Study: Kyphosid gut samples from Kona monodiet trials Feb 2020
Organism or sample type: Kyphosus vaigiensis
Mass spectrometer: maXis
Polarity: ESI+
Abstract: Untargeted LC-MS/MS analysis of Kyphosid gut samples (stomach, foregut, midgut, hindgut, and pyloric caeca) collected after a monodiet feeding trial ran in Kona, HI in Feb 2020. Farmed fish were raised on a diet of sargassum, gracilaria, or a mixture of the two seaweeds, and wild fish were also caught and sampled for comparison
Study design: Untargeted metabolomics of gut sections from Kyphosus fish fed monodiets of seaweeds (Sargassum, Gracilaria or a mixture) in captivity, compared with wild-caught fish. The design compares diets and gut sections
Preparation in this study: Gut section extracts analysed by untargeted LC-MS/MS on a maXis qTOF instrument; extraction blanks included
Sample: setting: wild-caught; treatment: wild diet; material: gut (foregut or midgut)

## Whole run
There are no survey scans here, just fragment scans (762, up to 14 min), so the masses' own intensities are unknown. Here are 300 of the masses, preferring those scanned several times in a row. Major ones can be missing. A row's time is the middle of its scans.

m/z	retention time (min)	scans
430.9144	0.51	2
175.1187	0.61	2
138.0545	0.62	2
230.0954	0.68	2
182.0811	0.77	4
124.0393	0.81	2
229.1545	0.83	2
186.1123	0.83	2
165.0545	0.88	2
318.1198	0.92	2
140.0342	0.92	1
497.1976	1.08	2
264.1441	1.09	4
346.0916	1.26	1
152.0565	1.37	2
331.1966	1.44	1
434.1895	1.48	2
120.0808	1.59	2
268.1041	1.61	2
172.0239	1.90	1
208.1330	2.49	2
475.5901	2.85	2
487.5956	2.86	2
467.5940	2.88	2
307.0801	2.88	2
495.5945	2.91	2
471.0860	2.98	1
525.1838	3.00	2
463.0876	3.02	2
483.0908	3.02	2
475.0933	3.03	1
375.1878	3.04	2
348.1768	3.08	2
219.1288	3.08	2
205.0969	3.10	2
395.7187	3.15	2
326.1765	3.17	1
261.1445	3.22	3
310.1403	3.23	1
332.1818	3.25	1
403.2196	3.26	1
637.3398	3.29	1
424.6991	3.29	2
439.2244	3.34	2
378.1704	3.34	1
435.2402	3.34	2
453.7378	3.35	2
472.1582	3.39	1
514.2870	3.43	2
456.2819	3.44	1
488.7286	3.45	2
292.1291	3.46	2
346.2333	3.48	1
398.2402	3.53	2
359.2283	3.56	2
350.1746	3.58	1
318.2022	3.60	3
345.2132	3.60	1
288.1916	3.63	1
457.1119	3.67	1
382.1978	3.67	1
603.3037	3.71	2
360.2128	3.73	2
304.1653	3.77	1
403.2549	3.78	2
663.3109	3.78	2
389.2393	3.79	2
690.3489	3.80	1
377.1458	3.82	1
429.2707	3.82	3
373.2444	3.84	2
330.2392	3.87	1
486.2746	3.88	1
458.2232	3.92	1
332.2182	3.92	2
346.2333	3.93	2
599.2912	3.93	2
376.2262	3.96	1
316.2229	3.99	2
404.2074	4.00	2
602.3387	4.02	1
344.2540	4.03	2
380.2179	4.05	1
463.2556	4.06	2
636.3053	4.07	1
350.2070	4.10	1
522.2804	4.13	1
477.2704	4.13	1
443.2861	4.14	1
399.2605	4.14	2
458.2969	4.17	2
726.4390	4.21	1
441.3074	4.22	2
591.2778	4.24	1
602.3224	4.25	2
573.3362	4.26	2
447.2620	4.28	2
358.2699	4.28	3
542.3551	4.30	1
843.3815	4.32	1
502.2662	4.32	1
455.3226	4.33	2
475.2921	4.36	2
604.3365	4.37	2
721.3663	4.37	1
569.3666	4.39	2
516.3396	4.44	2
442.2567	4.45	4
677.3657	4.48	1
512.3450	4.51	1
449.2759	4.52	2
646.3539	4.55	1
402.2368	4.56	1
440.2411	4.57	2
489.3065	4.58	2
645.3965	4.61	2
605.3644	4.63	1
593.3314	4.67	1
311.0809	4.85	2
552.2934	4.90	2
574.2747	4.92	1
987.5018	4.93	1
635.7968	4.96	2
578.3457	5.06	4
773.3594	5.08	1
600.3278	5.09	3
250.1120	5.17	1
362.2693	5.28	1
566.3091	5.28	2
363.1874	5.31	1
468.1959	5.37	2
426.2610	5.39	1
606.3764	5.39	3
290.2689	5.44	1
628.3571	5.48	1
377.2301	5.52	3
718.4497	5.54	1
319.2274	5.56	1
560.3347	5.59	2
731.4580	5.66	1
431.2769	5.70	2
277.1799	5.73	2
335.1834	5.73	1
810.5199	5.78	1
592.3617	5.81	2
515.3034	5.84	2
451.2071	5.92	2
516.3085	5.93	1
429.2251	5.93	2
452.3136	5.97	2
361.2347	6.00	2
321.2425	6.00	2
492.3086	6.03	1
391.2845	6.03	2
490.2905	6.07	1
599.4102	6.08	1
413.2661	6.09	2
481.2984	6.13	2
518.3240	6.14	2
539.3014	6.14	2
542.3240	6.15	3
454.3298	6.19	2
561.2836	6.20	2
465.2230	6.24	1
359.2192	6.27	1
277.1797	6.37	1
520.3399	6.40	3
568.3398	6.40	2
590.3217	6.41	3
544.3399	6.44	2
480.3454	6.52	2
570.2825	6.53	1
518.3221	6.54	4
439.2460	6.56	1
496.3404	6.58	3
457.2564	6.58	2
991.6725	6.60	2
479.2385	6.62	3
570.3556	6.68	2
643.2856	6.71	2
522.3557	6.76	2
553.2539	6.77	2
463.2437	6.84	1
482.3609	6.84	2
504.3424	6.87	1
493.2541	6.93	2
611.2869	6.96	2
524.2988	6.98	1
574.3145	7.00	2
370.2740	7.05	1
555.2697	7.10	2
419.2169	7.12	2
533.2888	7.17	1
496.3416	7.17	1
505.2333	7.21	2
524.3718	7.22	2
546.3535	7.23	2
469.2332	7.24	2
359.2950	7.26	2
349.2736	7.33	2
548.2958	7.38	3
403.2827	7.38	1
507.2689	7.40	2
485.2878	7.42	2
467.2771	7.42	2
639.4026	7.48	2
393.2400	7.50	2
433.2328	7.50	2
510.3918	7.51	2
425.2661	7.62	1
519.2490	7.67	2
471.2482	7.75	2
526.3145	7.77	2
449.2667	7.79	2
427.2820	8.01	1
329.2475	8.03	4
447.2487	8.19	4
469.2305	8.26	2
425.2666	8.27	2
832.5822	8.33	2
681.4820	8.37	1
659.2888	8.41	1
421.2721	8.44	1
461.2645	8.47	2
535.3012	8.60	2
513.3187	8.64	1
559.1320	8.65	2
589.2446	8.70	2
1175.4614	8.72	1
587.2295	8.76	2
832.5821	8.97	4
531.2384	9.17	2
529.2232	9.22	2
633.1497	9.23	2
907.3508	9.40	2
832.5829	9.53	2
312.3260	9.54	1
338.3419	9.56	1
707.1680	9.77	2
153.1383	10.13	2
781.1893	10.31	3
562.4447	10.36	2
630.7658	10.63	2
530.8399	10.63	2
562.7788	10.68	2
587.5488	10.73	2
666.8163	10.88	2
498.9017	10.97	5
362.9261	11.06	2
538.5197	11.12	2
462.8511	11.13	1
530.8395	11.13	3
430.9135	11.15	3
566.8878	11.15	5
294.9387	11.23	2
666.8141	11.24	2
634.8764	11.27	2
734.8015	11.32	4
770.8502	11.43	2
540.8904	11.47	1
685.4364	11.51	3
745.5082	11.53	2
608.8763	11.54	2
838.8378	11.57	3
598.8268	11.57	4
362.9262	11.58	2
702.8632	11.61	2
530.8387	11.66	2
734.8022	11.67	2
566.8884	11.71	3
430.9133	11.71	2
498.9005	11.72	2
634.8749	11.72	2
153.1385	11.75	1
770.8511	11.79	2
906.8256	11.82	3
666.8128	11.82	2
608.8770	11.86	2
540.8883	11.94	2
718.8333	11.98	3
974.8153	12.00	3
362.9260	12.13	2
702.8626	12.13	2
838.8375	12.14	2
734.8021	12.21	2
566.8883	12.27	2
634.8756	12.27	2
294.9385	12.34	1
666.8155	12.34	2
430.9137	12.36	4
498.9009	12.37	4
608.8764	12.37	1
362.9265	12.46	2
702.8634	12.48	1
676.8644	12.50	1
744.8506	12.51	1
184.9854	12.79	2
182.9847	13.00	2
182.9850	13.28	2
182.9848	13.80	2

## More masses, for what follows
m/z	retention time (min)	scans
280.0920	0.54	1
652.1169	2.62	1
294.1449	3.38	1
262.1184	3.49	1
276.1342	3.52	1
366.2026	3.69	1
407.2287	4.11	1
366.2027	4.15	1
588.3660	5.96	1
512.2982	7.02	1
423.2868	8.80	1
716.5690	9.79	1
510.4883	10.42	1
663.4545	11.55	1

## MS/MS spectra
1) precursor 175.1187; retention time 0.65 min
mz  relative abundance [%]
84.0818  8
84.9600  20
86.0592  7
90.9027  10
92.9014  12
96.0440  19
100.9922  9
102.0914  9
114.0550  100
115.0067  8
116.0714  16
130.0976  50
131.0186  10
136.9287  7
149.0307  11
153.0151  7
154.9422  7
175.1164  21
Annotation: Tentatively Arginine, NC(N)=NCCCC(N)C(=O)O (C6H14N4O2, [M+H]+). A better scan would help confirm this.
Structure candidates for C6H14N4O2 [M+H]+, most likely first: Arginine, NC(N)=NCCCC(N)C(=O)O 57%; other 43%
Fragment ions: m/z 84.0818 C5H10N+; m/z 96.0440 C5H6NO+; m/z 102.0914 C5H12NO+; m/z 114.0550 C5H8NO2+; m/z 116.0714 C5H10NO2+; m/z 130.0976 C5H12N3O+

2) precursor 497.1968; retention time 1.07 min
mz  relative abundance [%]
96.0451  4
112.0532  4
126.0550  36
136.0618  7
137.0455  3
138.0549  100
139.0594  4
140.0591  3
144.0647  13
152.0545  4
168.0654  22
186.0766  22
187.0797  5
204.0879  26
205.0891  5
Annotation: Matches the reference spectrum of (NAG)(NAM)-None. Formula C19H32N2O13, ion [M+H]+, structure CC(=O)NC1C(OC2C(CO)OC(O)C(NC(C)=O)C2OC(C)C(=O)O)OC(CO)C(O)C1O.
Fragment ions: m/z 126.0550 C6H8NO2+; m/z 138.0549 C7H8NO2+; m/z 144.0647 C6H10NO3+; m/z 168.0654 C8H10NO3+; m/z 186.0766 C8H12NO4+

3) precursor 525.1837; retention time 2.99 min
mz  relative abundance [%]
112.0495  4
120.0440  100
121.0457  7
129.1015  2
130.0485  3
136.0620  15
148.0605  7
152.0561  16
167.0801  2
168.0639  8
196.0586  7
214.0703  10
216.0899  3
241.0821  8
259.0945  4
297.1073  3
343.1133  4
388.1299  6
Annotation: Tentatively Nc1ccc(C(=O)NC(CCC(=O)NC(CCC(=O)NC(CCC(=O)O)C(=O)O)C(=O)O)C(=O)O)cc1 (C22H28N4O11, [M+H]+).
Structure candidates for C22H28N4O11 [M+H]+, most likely first: Nc1ccc(C(=O)NC(CCC(=O)NC(CCC(=O)NC(CCC(=O)O)C(=O)O)C(=O)O)C(=O)O)cc1 66%; other 34%
Fragment ions: m/z 120.0440 C7H6NO+; m/z 148.0605 C5H10NO4+; m/z 152.0561 C4H10NO5+; m/z 214.0703 C9H12NO5+; m/z 241.0821 C10H13N2O5+; m/z 343.1133 C14H19N2O8+

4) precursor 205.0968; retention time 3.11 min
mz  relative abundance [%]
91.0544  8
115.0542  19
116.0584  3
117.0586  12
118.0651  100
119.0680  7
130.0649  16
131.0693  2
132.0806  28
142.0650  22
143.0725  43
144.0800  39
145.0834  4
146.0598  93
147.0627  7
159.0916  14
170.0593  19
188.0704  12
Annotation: C11H12N2O2, seen as [M+H]+. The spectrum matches Tryptophan, O=C(O)C(N)Cc1c[nH]c2ccccc12 (MSI level 2).
Fragment ions: m/z 91.0544 C7H7+; m/z 115.0542 C9H7+; m/z 118.0651 C8H8N+ (*c1c[nH]c2ccccc12); m/z 130.0649 C9H8N+ indolylmethyl (quinolinium); m/z 132.0806 C9H10N+ (*Cc1c[nH]c2ccccc12); m/z 142.0650 C10H8N+; m/z 143.0725 C10H9N+•; m/z 144.0800 C10H10N+; m/z 146.0598 C9H8NO+; m/z 159.0916 C10H11N2+ tryptophan immonium; m/z 170.0593 C11H8NO+; m/z 188.0704 C11H10NO2+

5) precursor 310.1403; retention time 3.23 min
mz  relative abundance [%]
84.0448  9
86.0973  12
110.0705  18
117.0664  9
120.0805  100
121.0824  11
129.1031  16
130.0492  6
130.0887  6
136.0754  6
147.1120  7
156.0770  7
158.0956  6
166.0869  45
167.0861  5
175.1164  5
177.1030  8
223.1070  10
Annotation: [M+H]+ of C14H19N3O5; probably Ser-Gly-Phe, NC(CO)C(=O)NCC(=O)NC(Cc1ccccc1)C(=O)O or a near isomer.
Fragment ions: m/z 84.0448 C4H6NO+; m/z 86.0973 C5H12N+; m/z 110.0705 C5H8N3+; m/z 117.0664 C4H9N2O2+; m/z 120.0805 C8H10N+; m/z 129.1031 C6H13N2O+; m/z 130.0492 C5H8NO3+; m/z 136.0754 C8H10NO+; m/z 147.1120 C6H15N2O2+; m/z 156.0770 C6H10N3O2+; m/z 158.0956 C11H12N+; m/z 166.0869 C9H12NO2+; m/z 167.0861 C13H11+; m/z 177.1030 C10H13N2O+; m/z 223.1070 C11H15N2O3+

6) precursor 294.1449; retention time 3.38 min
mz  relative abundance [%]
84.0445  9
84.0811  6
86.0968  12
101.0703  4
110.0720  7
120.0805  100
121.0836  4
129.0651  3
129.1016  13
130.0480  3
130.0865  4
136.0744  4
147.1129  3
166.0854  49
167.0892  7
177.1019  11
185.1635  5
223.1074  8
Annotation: [M+H]+ of C14H19N3O4; probably Ala-Gly-Phe, CC(N)C(=O)NCC(=O)NC(Cc1ccccc1)C(=O)O or a near isomer.
Fragment ions: m/z 84.0445 C4H6NO+; m/z 84.0811 C5H10N+; m/z 86.0968 C5H12N+; m/z 110.0720 C5H8N3+; m/z 120.0805 C8H10N+; m/z 129.1016 C6H13N2O+; m/z 166.0854 C9H12NO2+; m/z 177.1019 C10H13N2O+; m/z 223.1074 C11H15N2O3+

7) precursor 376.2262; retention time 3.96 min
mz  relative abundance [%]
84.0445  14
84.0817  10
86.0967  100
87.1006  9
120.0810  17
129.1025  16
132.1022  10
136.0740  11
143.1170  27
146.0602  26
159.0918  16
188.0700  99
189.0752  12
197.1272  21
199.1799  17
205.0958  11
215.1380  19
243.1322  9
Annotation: [M+H]+ of C17H33N3O4S; a weak lead is Met-Leu-Leu, CSCCC(N)C(=O)NC(CC(C)C)C(=O)NC(CC(C)C)C(=O)O or something close to it. A better scan would help confirm this.
Fragment ions: m/z 84.0445 C4H6NO+; m/z 84.0817 C5H10N+; m/z 86.0967 C5H12N+; m/z 120.0810 C8H10N+; m/z 129.1025 C6H13N2O+; m/z 132.1022 C6H14NO2+; m/z 143.1170 C7H15N2O+; m/z 146.0602 C9H8NO+; m/z 159.0918 C10H11N2+; m/z 188.0700 C11H10NO2+; m/z 199.1799 C11H23N2O+

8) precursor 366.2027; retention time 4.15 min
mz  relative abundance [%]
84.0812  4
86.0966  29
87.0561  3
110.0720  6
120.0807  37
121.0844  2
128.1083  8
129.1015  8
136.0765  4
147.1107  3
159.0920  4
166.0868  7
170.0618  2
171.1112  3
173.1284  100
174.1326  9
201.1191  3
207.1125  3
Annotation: [M+H]+ of C18H27N3O5; a weak lead is Ser-Leu-Phe, CC(C)CC(NC(=O)C(N)CO)C(=O)NC(Cc1ccccc1)C(=O)O or something close to it.
Structure candidates for C18H27N3O5 [M+H]+, most likely first: Ser-Leu-Phe, CC(C)CC(NC(=O)C(N)CO)C(=O)NC(Cc1ccccc1)C(=O)O 26%; Ser-Ile-Phe, CCC(C)C(NC(=O)C(N)CO)C(=O)NC(Cc1ccccc1)C(=O)O 7%; other 67%
Fragment ions: m/z 86.0966 C5H12N+; m/z 110.0720 C5H8N3+; m/z 120.0807 C8H10N+; m/z 129.1015 C6H13N2O+; m/z 136.0765 C8H10NO+; m/z 166.0868 C9H12NO2+; m/z 173.1284 C8H17N2O2+

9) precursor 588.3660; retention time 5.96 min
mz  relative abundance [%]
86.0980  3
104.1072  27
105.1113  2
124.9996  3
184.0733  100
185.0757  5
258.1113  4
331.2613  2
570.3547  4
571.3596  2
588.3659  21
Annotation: [M+H]+ of PC 22:3, C30H54NO8P.
Fragment ions: m/z 104.1072 C5H14NO+; m/z 184.0733 C5H15NO4P+; m/z 570.3547 C30H53NO7P+; m/z 588.3659 C30H55NO8P+ precursor

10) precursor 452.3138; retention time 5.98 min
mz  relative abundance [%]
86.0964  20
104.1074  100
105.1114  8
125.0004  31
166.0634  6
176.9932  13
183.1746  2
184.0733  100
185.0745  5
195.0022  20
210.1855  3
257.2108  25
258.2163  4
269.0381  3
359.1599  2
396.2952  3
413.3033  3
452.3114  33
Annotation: A weak lead: LPC O-14:1, C22H46NO6P, [M+H]+.
Fragment ions: m/z 86.0964 C5H12N+; m/z 104.1074 C5H14NO+; m/z 125.0004 C2H6O4P+; m/z 166.0634 C5H13NO3P+; m/z 184.0733 C5H15NO4P+; m/z 257.2108 C15H29O3+; m/z 452.3114 C22H47NO6P+ precursor

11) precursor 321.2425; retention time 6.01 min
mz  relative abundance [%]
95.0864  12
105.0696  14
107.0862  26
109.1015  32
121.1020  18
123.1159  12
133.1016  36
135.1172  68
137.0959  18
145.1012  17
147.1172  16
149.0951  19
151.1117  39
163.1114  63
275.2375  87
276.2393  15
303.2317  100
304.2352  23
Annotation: [M+H]+ of C20H32O3; a weak lead is 12,15-Epoxy-13,14-dimethyloctadeca-12,14,16-trienoic acid, CC=Cc1oc(CCCCCCCCCCC(=O)O)c(C)c1C or something close to it.
Fragment ions: m/z 95.0864 C7H11+; m/z 105.0696 C8H9+; m/z 107.0862 C8H11+; m/z 109.1015 C8H13+; m/z 121.1020 C9H13+; m/z 123.1159 C9H15+; m/z 133.1016 C10H13+; m/z 135.1172 C10H15+; m/z 137.0959 C9H13O+; m/z 145.1012 C11H13+; m/z 147.1172 C11H15+; m/z 151.1117 C10H15O+; m/z 163.1114 C11H15O+; m/z 275.2375 C19H31O+; m/z 303.2317 C20H31O2+

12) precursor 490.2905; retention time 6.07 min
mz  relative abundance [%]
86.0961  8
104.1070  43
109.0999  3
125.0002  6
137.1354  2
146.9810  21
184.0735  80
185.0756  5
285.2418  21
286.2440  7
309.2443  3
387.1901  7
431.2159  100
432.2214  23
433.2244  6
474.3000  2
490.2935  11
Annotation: [M+Na]+ of C22H46NO7P. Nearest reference: LPC 14:0; the fit is partial. Branching and the place of the chain on the backbone are not determined.
Fragment ions: m/z 86.0961 C5H12N+; m/z 104.1070 C5H14NO+; m/z 146.9810 C2H5NaO4P+; m/z 285.2418 C17H33O3+; m/z 387.1901 C17H33NaO6P+; m/z 431.2159 C19H37NaO7P+; m/z 490.2935 C22H46NNaO7P+ precursor

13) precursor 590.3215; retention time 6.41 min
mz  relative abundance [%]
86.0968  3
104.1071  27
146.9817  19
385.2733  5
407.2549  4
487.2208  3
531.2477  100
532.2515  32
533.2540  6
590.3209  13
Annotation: A weak lead: LPC 22:6, C30H50NO7P, [M+Na]+.
Fragment ions: m/z 104.1071 C5H14NO+; m/z 146.9817 C2H5NaO4P+; m/z 385.2733 C25H37O3+; m/z 531.2477 C27H41NaO7P+; m/z 590.3209 C30H50NNaO7P+ precursor

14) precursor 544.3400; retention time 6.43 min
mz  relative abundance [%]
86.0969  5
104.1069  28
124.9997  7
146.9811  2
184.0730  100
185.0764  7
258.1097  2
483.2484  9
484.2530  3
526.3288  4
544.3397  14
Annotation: Likely the lipid LPC 20:4 (C28H50NO7P, [M+H]+).
Fragment ions: m/z 86.0969 C5H12N+; m/z 104.1069 C5H14NO+; m/z 124.9997 C2H6O4P+; m/z 184.0730 C5H15NO4P+; m/z 544.3397 C28H51NO7P+ precursor

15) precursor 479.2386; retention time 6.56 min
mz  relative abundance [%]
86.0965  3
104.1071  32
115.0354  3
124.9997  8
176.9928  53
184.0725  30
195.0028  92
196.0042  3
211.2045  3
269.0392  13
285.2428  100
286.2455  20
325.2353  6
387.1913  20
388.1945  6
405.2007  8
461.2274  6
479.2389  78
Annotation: A weak lead: LPG 14:0, C20H41O9P, [M+Na]+.
Fragment ions: m/z 176.9928 C3H7NaO5P+; m/z 195.0028 C3H9NaO6P+; m/z 269.0392 C6H15NaO8P+; m/z 285.2428 C17H33O3+; m/z 325.2353 C17H34NaO4+; m/z 387.1913 C17H33NaO6P+; m/z 405.2007 C17H35NaO7P+; m/z 461.2274 C20H39NaO8P+; m/z 479.2389 C20H41NaO9P+ precursor

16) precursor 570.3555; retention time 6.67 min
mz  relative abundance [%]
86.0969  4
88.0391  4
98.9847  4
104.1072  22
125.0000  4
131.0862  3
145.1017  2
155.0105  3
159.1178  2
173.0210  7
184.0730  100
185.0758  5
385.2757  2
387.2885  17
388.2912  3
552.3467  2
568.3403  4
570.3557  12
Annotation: Lipid: LPC 22:5 (C30H52NO7P, [M+H]+). Double-bond position and branching are not determined.
Fragment ions: m/z 86.0969 C5H12N+; m/z 104.1072 C5H14NO+; m/z 125.0000 C2H6O4P+; m/z 173.0210 C3H10O6P+; m/z 184.0730 C5H15NO4P+; m/z 387.2885 C25H39O3+; m/z 570.3557 C30H53NO7P+ precursor

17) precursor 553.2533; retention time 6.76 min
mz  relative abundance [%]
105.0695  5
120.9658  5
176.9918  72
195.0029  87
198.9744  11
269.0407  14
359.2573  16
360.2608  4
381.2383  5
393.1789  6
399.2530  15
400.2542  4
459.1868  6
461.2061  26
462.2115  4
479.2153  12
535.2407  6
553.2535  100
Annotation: Likely the lipid LPG 20:5 (C26H43O9P, [M+Na]+).
Fragment ions: m/z 105.0695 C8H9+; m/z 176.9918 C3H7NaO5P+; m/z 195.0029 C3H9NaO6P+; m/z 269.0407 C6H15NaO8P+; m/z 359.2573 C23H35O3+; m/z 393.1789 C19H31NaO5P+; m/z 399.2530 C25H35O4+; m/z 461.2061 C23H35NaO6P+; m/z 479.2153 C23H37NaO7P+; m/z 553.2535 C26H43NaO9P+ precursor

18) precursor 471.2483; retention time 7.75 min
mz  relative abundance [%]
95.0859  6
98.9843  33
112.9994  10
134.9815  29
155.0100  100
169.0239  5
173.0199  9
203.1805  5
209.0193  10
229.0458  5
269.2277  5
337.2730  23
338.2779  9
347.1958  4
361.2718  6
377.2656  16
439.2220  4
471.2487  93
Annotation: [M+Na]+ of C22H41O7P; a weak lead is CCCCCC=CCC=CCCCCCCCC(=O)OCC(O)COP(=O)(O)OC or something close to it. Likely class: Glycerophospholipids.
Fragment ions: m/z 95.0859 C7H11+; m/z 134.9815 CH5NaO4P+; m/z 209.0193 C4H11NaO6P+; m/z 337.2730 C21H37O3+; m/z 361.2718 C21H38NaO3+; m/z 377.2656 C21H38NaO4+; m/z 439.2220 C21H37NaO6P+; m/z 471.2487 C22H41NaO7P+ precursor

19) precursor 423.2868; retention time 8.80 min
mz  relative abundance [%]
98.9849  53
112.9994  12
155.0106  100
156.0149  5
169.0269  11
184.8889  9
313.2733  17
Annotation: Likely the lipid LPA O-18:1 (C21H43O6P, [M+H]+).
Fragment ions: m/z 98.9849 H4O4P+; m/z 112.9994 CH6O4P+; m/z 155.0106 C3H8O5P+; m/z 169.0269 C4H10O5P+; m/z 313.2733 C19H37O3+

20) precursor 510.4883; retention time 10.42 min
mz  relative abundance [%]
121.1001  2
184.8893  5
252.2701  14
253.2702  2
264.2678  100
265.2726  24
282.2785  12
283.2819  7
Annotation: Level 3: Cer 18:1;O2/14:0 | C32H63NO3 | [M+H]+.
Fragment ions: m/z 264.2678 C18H34N+; m/z 282.2785 C18H36NO+

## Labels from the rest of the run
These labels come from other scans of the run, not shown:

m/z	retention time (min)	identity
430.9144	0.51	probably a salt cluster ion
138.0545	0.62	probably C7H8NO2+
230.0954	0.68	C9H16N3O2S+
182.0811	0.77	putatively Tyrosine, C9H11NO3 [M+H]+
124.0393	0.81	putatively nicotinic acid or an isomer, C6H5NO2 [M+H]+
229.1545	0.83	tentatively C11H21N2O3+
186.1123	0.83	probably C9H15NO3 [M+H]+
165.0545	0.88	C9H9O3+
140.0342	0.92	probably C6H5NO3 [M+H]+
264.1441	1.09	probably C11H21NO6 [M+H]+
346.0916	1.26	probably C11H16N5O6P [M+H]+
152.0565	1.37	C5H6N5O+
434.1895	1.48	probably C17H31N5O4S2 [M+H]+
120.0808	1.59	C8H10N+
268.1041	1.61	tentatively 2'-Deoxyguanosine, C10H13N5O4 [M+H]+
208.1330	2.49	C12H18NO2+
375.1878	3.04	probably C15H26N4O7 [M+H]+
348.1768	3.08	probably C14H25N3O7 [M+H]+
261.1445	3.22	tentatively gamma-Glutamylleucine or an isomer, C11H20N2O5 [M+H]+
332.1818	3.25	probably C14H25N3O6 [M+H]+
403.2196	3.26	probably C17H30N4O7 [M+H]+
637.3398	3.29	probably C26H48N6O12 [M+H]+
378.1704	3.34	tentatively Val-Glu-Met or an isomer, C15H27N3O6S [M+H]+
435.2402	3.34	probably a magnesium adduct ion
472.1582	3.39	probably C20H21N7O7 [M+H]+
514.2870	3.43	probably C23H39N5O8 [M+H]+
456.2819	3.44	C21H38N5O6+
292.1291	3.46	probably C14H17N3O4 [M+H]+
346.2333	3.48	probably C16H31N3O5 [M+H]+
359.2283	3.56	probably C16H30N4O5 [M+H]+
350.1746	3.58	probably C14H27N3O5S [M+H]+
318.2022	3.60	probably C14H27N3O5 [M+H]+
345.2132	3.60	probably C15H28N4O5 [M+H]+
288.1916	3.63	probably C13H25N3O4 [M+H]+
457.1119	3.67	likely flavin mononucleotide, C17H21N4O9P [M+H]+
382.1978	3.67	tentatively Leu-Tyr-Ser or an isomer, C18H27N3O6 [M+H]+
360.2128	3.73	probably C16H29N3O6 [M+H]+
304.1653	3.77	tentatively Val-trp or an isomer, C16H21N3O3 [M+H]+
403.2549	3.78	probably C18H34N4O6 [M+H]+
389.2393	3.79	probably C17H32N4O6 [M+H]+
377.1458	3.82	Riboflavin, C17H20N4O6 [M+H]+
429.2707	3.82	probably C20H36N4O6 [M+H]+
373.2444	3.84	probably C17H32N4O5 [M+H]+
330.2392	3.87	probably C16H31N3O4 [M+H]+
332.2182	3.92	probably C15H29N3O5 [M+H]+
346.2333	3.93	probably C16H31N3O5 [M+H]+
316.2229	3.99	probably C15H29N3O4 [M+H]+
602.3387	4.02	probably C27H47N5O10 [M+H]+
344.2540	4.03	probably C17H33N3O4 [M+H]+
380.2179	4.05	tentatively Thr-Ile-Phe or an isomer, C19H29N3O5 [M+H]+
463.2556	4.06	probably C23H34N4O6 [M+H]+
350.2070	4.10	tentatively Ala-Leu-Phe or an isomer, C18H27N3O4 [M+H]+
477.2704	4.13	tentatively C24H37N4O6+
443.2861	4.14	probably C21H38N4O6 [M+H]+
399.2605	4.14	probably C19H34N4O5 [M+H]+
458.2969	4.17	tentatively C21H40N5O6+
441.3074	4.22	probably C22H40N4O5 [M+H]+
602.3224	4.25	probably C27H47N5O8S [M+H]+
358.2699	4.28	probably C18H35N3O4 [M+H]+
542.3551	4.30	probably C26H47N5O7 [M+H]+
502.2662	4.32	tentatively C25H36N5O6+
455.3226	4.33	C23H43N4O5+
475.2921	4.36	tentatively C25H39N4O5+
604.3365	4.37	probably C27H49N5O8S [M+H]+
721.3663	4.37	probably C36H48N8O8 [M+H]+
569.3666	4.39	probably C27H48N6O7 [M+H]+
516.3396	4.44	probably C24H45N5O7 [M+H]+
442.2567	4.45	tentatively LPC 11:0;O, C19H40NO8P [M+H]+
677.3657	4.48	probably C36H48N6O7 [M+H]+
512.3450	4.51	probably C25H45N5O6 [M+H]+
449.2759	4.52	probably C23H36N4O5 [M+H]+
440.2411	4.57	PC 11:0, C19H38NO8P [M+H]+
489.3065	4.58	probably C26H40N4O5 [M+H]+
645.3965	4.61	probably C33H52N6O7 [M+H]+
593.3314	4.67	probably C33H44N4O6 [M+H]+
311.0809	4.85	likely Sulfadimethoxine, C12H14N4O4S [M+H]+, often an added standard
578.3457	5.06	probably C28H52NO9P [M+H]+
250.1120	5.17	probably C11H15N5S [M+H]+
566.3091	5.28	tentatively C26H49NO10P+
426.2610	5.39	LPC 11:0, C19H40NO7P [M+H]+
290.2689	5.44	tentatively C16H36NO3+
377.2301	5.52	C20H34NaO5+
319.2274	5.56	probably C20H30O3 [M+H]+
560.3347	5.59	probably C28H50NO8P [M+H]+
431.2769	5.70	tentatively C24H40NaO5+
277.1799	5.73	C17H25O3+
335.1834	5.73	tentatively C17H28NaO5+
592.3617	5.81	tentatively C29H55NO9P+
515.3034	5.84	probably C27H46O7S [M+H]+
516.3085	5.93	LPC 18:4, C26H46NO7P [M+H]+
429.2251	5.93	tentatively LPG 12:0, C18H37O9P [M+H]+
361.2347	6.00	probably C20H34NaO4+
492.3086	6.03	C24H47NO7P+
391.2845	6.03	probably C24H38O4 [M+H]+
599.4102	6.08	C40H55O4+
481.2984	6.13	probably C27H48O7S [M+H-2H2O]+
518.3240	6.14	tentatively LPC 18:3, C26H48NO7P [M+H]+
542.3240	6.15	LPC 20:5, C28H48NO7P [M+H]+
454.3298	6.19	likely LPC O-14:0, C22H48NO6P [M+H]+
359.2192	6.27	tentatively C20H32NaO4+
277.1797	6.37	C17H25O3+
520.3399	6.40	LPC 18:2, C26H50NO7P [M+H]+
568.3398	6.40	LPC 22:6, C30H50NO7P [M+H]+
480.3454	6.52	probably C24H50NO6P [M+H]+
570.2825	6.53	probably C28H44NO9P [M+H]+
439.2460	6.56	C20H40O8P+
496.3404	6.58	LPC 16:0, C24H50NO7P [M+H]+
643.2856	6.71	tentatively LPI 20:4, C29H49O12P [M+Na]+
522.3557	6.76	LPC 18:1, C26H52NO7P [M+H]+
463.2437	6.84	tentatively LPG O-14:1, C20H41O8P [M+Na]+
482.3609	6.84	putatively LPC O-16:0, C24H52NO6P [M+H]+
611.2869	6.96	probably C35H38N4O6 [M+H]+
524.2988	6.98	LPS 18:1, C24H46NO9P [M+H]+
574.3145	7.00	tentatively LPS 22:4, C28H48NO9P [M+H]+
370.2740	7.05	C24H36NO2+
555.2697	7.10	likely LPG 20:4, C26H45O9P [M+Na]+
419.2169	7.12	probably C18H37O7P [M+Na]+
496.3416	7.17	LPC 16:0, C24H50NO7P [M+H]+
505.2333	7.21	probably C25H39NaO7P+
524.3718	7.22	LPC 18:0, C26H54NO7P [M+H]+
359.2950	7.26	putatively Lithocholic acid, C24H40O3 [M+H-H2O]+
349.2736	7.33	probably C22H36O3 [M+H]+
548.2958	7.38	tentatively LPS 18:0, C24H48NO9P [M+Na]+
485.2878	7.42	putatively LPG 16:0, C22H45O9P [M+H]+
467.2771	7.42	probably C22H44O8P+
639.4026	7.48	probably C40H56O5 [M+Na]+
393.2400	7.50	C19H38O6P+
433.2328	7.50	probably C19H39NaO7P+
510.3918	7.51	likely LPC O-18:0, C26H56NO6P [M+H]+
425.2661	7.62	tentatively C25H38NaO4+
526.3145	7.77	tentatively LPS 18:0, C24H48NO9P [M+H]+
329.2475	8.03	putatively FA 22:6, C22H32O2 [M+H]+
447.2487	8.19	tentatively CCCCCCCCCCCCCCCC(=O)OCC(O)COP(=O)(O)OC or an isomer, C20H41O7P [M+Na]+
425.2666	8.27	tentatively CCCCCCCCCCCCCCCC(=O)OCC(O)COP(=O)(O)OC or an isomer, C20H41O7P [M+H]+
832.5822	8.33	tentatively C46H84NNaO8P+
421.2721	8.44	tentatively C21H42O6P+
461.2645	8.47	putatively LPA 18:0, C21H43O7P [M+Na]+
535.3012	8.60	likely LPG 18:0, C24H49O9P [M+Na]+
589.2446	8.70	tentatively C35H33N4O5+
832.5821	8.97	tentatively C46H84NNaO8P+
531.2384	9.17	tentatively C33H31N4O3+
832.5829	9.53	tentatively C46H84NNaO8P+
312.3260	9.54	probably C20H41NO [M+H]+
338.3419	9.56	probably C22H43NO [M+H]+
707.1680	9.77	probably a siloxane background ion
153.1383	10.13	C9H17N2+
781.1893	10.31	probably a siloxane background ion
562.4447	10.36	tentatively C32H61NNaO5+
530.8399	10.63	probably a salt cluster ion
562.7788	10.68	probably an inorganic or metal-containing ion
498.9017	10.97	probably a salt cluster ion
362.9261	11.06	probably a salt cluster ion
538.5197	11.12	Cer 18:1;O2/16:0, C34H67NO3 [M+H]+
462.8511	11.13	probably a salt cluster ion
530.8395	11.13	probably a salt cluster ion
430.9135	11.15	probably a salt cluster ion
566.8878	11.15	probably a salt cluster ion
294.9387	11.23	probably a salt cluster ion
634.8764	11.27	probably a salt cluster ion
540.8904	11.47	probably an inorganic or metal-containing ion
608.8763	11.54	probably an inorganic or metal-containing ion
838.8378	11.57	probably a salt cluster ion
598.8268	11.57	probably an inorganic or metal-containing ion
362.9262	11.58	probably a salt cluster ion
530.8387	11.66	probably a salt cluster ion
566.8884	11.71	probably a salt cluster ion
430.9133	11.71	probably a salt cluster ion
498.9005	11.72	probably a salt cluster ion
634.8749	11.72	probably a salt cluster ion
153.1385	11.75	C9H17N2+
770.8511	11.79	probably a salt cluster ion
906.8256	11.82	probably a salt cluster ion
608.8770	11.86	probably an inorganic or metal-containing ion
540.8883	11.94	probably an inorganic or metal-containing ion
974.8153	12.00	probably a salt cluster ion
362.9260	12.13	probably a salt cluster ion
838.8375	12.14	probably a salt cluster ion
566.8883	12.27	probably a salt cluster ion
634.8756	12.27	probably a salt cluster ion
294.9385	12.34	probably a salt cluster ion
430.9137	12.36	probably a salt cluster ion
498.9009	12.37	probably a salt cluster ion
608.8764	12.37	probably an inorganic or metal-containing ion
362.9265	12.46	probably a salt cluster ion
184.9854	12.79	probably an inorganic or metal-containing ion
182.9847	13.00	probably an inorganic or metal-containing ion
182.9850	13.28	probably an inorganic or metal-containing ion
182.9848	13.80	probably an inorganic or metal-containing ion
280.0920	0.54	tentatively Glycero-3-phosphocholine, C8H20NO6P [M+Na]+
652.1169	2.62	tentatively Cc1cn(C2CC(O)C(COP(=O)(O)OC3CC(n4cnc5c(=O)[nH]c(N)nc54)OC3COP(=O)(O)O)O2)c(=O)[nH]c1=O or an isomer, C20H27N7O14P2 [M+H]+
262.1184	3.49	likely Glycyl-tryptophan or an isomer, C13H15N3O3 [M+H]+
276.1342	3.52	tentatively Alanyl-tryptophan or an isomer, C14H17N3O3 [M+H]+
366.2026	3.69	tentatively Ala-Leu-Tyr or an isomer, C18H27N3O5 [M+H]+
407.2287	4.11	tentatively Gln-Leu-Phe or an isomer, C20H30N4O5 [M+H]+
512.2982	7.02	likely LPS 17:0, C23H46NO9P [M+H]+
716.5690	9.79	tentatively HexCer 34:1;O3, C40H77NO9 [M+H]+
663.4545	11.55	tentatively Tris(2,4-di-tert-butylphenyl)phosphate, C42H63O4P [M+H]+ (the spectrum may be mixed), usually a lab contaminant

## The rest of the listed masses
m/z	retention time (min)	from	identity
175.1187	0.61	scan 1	tentatively Arginine, C6H14N4O2 [M+H]+
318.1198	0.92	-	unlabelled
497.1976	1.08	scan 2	putatively (NAG)(NAM)-None, C19H32N2O13 [M+H]+
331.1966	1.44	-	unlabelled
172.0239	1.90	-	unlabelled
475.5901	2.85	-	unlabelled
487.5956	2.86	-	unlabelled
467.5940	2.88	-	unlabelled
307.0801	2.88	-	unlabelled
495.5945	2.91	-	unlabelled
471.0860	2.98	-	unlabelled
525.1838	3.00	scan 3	tentatively Nc1ccc(C(=O)NC(CCC(=O)NC(CCC(=O)NC(CCC(=O)O)C(=O)O)C(=O)O)C(=O)O)cc1, C22H28N4O11 [M+H]+
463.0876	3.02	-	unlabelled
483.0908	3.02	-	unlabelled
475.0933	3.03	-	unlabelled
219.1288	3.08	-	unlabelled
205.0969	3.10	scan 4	putatively Tryptophan, C11H12N2O2 [M+H]+
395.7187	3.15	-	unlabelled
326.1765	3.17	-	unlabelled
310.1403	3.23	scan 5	likely Ser-Gly-Phe or an isomer, C14H19N3O5 [M+H]+
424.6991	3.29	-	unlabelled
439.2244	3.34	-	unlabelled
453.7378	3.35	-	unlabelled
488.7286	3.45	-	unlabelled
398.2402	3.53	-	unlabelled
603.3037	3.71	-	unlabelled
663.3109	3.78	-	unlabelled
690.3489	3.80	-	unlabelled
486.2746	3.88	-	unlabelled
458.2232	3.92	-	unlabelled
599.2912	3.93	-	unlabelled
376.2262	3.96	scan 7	tentatively Met-Leu-Leu or an isomer, C17H33N3O4S [M+H]+
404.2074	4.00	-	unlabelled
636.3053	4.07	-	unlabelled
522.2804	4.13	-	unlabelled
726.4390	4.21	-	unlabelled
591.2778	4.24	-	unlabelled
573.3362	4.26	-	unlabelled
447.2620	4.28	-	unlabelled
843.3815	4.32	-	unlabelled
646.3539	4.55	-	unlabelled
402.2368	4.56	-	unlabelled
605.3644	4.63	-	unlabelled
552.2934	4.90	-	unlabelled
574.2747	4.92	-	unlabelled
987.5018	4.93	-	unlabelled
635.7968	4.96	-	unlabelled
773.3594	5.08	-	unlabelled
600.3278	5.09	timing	probably [M+Na]+ of the molecule that gives 578.3457 (C28H52NO9P)
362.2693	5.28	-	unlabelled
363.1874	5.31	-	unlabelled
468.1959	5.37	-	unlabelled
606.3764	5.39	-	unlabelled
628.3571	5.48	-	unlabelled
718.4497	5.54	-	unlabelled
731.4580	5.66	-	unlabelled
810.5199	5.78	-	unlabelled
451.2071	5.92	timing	probably [M+Na]+ of the molecule that gives 429.2251 (tentatively LPG 12:0)
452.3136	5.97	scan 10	tentatively LPC O-14:1, C22H46NO6P [M+H]+
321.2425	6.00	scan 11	tentatively 12,15-Epoxy-13,14-dimethyloctadeca-12,14,16-trienoic acid or an isomer, C20H32O3 [M+H]+
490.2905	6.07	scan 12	tentatively LPC 14:0 or an isomer, C22H46NO7P [M+Na]+
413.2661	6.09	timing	probably [M+Na]+ of the molecule that gives 391.2845 (C24H38O4)
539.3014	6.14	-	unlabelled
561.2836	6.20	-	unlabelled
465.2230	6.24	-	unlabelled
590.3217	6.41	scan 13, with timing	probably [M+Na]+ of the molecule that gives 568.3398 (LPC 22:6)
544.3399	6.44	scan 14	likely LPC 20:4, C28H50NO7P [M+H]+
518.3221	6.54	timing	probably [M+Na]+ of the molecule that gives 496.3404 (LPC 16:0)
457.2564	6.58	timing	probably [M+H]+ of the molecule that gives 479.2385 (tentatively LPG 14:0)
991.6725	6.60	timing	probably [2M+H]+ of the molecule that gives 496.3404 (LPC 16:0)
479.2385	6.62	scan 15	tentatively LPG 14:0, C20H41O9P [M+Na]+
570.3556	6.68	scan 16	LPC 22:5, C30H52NO7P [M+H]+
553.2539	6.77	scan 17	likely LPG 20:5, C26H43O9P [M+Na]+
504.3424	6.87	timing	probably [M+Na]+ of the molecule that gives 482.3609 (putatively LPC O-16:0)
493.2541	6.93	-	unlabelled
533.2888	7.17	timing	probably [M+H]+ of the molecule that gives 555.2697 (likely LPG 20:4)
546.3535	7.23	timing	probably [M+Na]+ of the molecule that gives 524.3718 (LPC 18:0)
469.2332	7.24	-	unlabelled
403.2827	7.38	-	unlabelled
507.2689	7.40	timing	probably [M+Na]+ of the molecule that gives 485.2878 (putatively LPG 16:0)
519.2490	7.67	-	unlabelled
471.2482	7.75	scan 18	tentatively CCCCCC=CCC=CCCCCCCCC(=O)OCC(O)COP(=O)(O)OC or an isomer, C22H41O7P [M+Na]+
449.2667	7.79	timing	probably [M+H]+ of the molecule that gives 471.2482 (tentatively CCCCCC=CCC=CCCCCCCCC(=O)OCC(O)COP(=O)(O)OC or an isomer)
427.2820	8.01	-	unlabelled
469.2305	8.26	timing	probably [M+2Na-H]+ of the molecule that gives 425.2666 (tentatively CCCCCCCCCCCCCCCC(=O)OCC(O)COP(=O)(O)OC or an isomer)
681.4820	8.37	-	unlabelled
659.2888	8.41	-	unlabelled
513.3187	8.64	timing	probably [M+H]+ of the molecule that gives 535.3012 (likely LPG 18:0)
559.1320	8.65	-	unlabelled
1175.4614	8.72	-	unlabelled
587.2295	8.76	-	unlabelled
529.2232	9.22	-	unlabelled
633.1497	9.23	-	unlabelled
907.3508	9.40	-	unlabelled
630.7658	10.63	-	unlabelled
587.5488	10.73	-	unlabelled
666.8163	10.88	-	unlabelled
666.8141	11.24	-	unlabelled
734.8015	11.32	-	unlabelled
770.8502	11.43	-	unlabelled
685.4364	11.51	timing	probably [M+Na]+ of the molecule that gives 663.4545 (tentatively Tris(2,4-di-tert-butylphenyl)phosphate), usually a lab contaminant
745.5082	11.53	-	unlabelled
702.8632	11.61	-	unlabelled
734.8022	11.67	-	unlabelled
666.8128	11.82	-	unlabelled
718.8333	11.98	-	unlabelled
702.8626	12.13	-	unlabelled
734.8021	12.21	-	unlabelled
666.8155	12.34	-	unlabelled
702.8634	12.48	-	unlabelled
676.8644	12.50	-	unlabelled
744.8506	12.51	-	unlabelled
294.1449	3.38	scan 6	likely Ala-Gly-Phe or an isomer, C14H19N3O4 [M+H]+
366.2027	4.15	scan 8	tentatively Ser-Leu-Phe or an isomer, C18H27N3O5 [M+H]+
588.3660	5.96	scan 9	PC 22:3, C30H54NO8P [M+H]+
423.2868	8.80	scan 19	likely LPA O-18:1, C21H43O6P [M+H]+
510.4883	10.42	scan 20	Cer 18:1;O2/14:0, C32H63NO3 [M+H]+

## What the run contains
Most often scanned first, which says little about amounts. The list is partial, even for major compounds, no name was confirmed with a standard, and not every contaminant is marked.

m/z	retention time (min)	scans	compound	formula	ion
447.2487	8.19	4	tentatively CCCCCCCCCCCCCCCC(=O)OCC(O)COP(=O)(O)OC or an isomer	C20H41O7P	[M+Na]+
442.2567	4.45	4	tentatively LPC 11:0;O	C19H40NO8P	[M+H]+
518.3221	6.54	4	LPC 16:0	C24H50NO7P	probably [M+Na]+
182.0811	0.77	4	putatively Tyrosine	C9H11NO3	[M+H]+
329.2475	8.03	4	putatively FA 22:6	C22H32O2	[M+H]+
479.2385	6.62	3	tentatively LPG 14:0	C20H41O9P	[M+Na]+
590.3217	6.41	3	LPC 22:6	C30H50NO7P	probably [M+Na]+
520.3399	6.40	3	LPC 18:2	C26H50NO7P	[M+H]+
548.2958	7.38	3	tentatively LPS 18:0	C24H48NO9P	[M+Na]+
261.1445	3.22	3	tentatively gamma-Glutamylleucine or an isomer	C11H20N2O5	[M+H]+
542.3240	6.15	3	LPC 20:5	C28H48NO7P	[M+H]+
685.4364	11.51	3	tentatively Tris(2,4-di-tert-butylphenyl)phosphate (the spectrum may be mixed), usually a lab contaminant	C42H63O4P	probably [M+Na]+
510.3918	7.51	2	likely LPC O-18:0	C26H56NO6P	[M+H]+
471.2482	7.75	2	tentatively CCCCCC=CCC=CCCCCCCCC(=O)OCC(O)COP(=O)(O)OC or an isomer	C22H41O7P	[M+Na]+
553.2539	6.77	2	likely LPG 20:5	C26H43O9P	[M+Na]+
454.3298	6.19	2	likely LPC O-14:0	C22H48NO6P	[M+H]+
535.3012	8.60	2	likely LPG 18:0	C24H49O9P	[M+Na]+
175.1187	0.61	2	tentatively Arginine	C6H14N4O2	[M+H]+
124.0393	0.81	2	putatively nicotinic acid or an isomer	C6H5NO2	[M+H]+
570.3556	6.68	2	LPC 22:5	C30H52NO7P	[M+H]+
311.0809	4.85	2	likely Sulfadimethoxine, often an added standard	C12H14N4O4S	[M+H]+
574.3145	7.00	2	tentatively LPS 22:4	C28H48NO9P	[M+H]+
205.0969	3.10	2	putatively Tryptophan	C11H12N2O2	[M+H]+
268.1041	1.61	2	tentatively 2'-Deoxyguanosine	C10H13N5O4	[M+H]+
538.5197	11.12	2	Cer 18:1;O2/16:0	C34H67NO3	[M+H]+
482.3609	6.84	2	putatively LPC O-16:0	C24H52NO6P	[M+H]+
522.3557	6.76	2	LPC 18:1	C26H52NO7P	[M+H]+
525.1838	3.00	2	tentatively Nc1ccc(C(=O)NC(CCC(=O)NC(CCC(=O)NC(CCC(=O)O)C(=O)O)C(=O)O)C(=O)O)cc1	C22H28N4O11	[M+H]+
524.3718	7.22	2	LPC 18:0	C26H54NO7P	[M+H]+
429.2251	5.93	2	tentatively LPG 12:0	C18H37O9P	[M+H]+
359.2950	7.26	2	putatively Lithocholic acid	C24H40O3	[M+H-H2O]+
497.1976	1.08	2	putatively (NAG)(NAM)-None	C19H32N2O13	[M+H]+
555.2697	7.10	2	likely LPG 20:4	C26H45O9P	[M+Na]+
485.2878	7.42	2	putatively LPG 16:0	C22H45O9P	[M+H]+
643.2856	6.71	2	tentatively LPI 20:4	C29H49O12P	[M+Na]+
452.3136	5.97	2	tentatively LPC O-14:1	C22H46NO6P	[M+H]+
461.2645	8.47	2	putatively LPA 18:0	C21H43O7P	[M+Na]+
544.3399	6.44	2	likely LPC 20:4	C28H50NO7P	[M+H]+
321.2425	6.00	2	tentatively 12,15-Epoxy-13,14-dimethyloctadeca-12,14,16-trienoic acid or an isomer	C20H32O3	[M+H]+
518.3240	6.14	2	tentatively LPC 18:3	C26H48NO7P	[M+H]+
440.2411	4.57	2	PC 11:0	C19H38NO8P	[M+H]+
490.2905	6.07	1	tentatively LPC 14:0 or an isomer	C22H46NO7P	[M+Na]+
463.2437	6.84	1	tentatively LPG O-14:1	C20H41O8P	[M+Na]+
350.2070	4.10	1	tentatively Ala-Leu-Phe or an isomer	C18H27N3O4	[M+H]+
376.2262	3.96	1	tentatively Met-Leu-Leu or an isomer	C17H33N3O4S	[M+H]+
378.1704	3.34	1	tentatively Val-Glu-Met or an isomer	C15H27N3O6S	[M+H]+
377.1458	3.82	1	Riboflavin	C17H20N4O6	[M+H]+
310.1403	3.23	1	likely Ser-Gly-Phe or an isomer	C14H19N3O5	[M+H]+
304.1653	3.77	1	tentatively Val-trp or an isomer	C16H21N3O3	[M+H]+
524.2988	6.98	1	LPS 18:1	C24H46NO9P	[M+H]+
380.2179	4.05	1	tentatively Thr-Ile-Phe or an isomer	C19H29N3O5	[M+H]+
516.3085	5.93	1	LPC 18:4	C26H46NO7P	[M+H]+
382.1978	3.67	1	tentatively Leu-Tyr-Ser or an isomer	C18H27N3O6	[M+H]+
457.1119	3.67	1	likely flavin mononucleotide	C17H21N4O9P	[M+H]+
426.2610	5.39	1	LPC 11:0	C19H40NO7P	[M+H]+
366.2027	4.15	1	tentatively Ser-Leu-Phe or an isomer	C18H27N3O5	[M+H]+
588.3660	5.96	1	PC 22:3	C30H54NO8P	[M+H]+
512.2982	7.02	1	likely LPS 17:0	C23H46NO9P	[M+H]+
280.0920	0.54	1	tentatively Glycero-3-phosphocholine	C8H20NO6P	[M+Na]+
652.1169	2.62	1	tentatively Cc1cn(C2CC(O)C(COP(=O)(O)OC3CC(n4cnc5c(=O)[nH]c(N)nc54)OC3COP(=O)(O)O)O2)c(=O)[nH]c1=O or an isomer	C20H27N7O14P2	[M+H]+
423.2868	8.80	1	likely LPA O-18:1	C21H43O6P	[M+H]+
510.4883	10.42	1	Cer 18:1;O2/14:0	C32H63NO3	[M+H]+
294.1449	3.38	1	likely Ala-Gly-Phe or an isomer	C14H19N3O4	[M+H]+
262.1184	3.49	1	likely Glycyl-tryptophan or an isomer	C13H15N3O3	[M+H]+
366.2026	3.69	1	tentatively Ala-Leu-Tyr or an isomer	C18H27N3O5	[M+H]+
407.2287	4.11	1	tentatively Gln-Leu-Phe or an isomer	C20H30N4O5	[M+H]+
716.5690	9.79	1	tentatively HexCer 34:1;O3	C40H77NO9	[M+H]+
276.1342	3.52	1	tentatively Alanyl-tryptophan or an isomer	C14H17N3O3	[M+H]+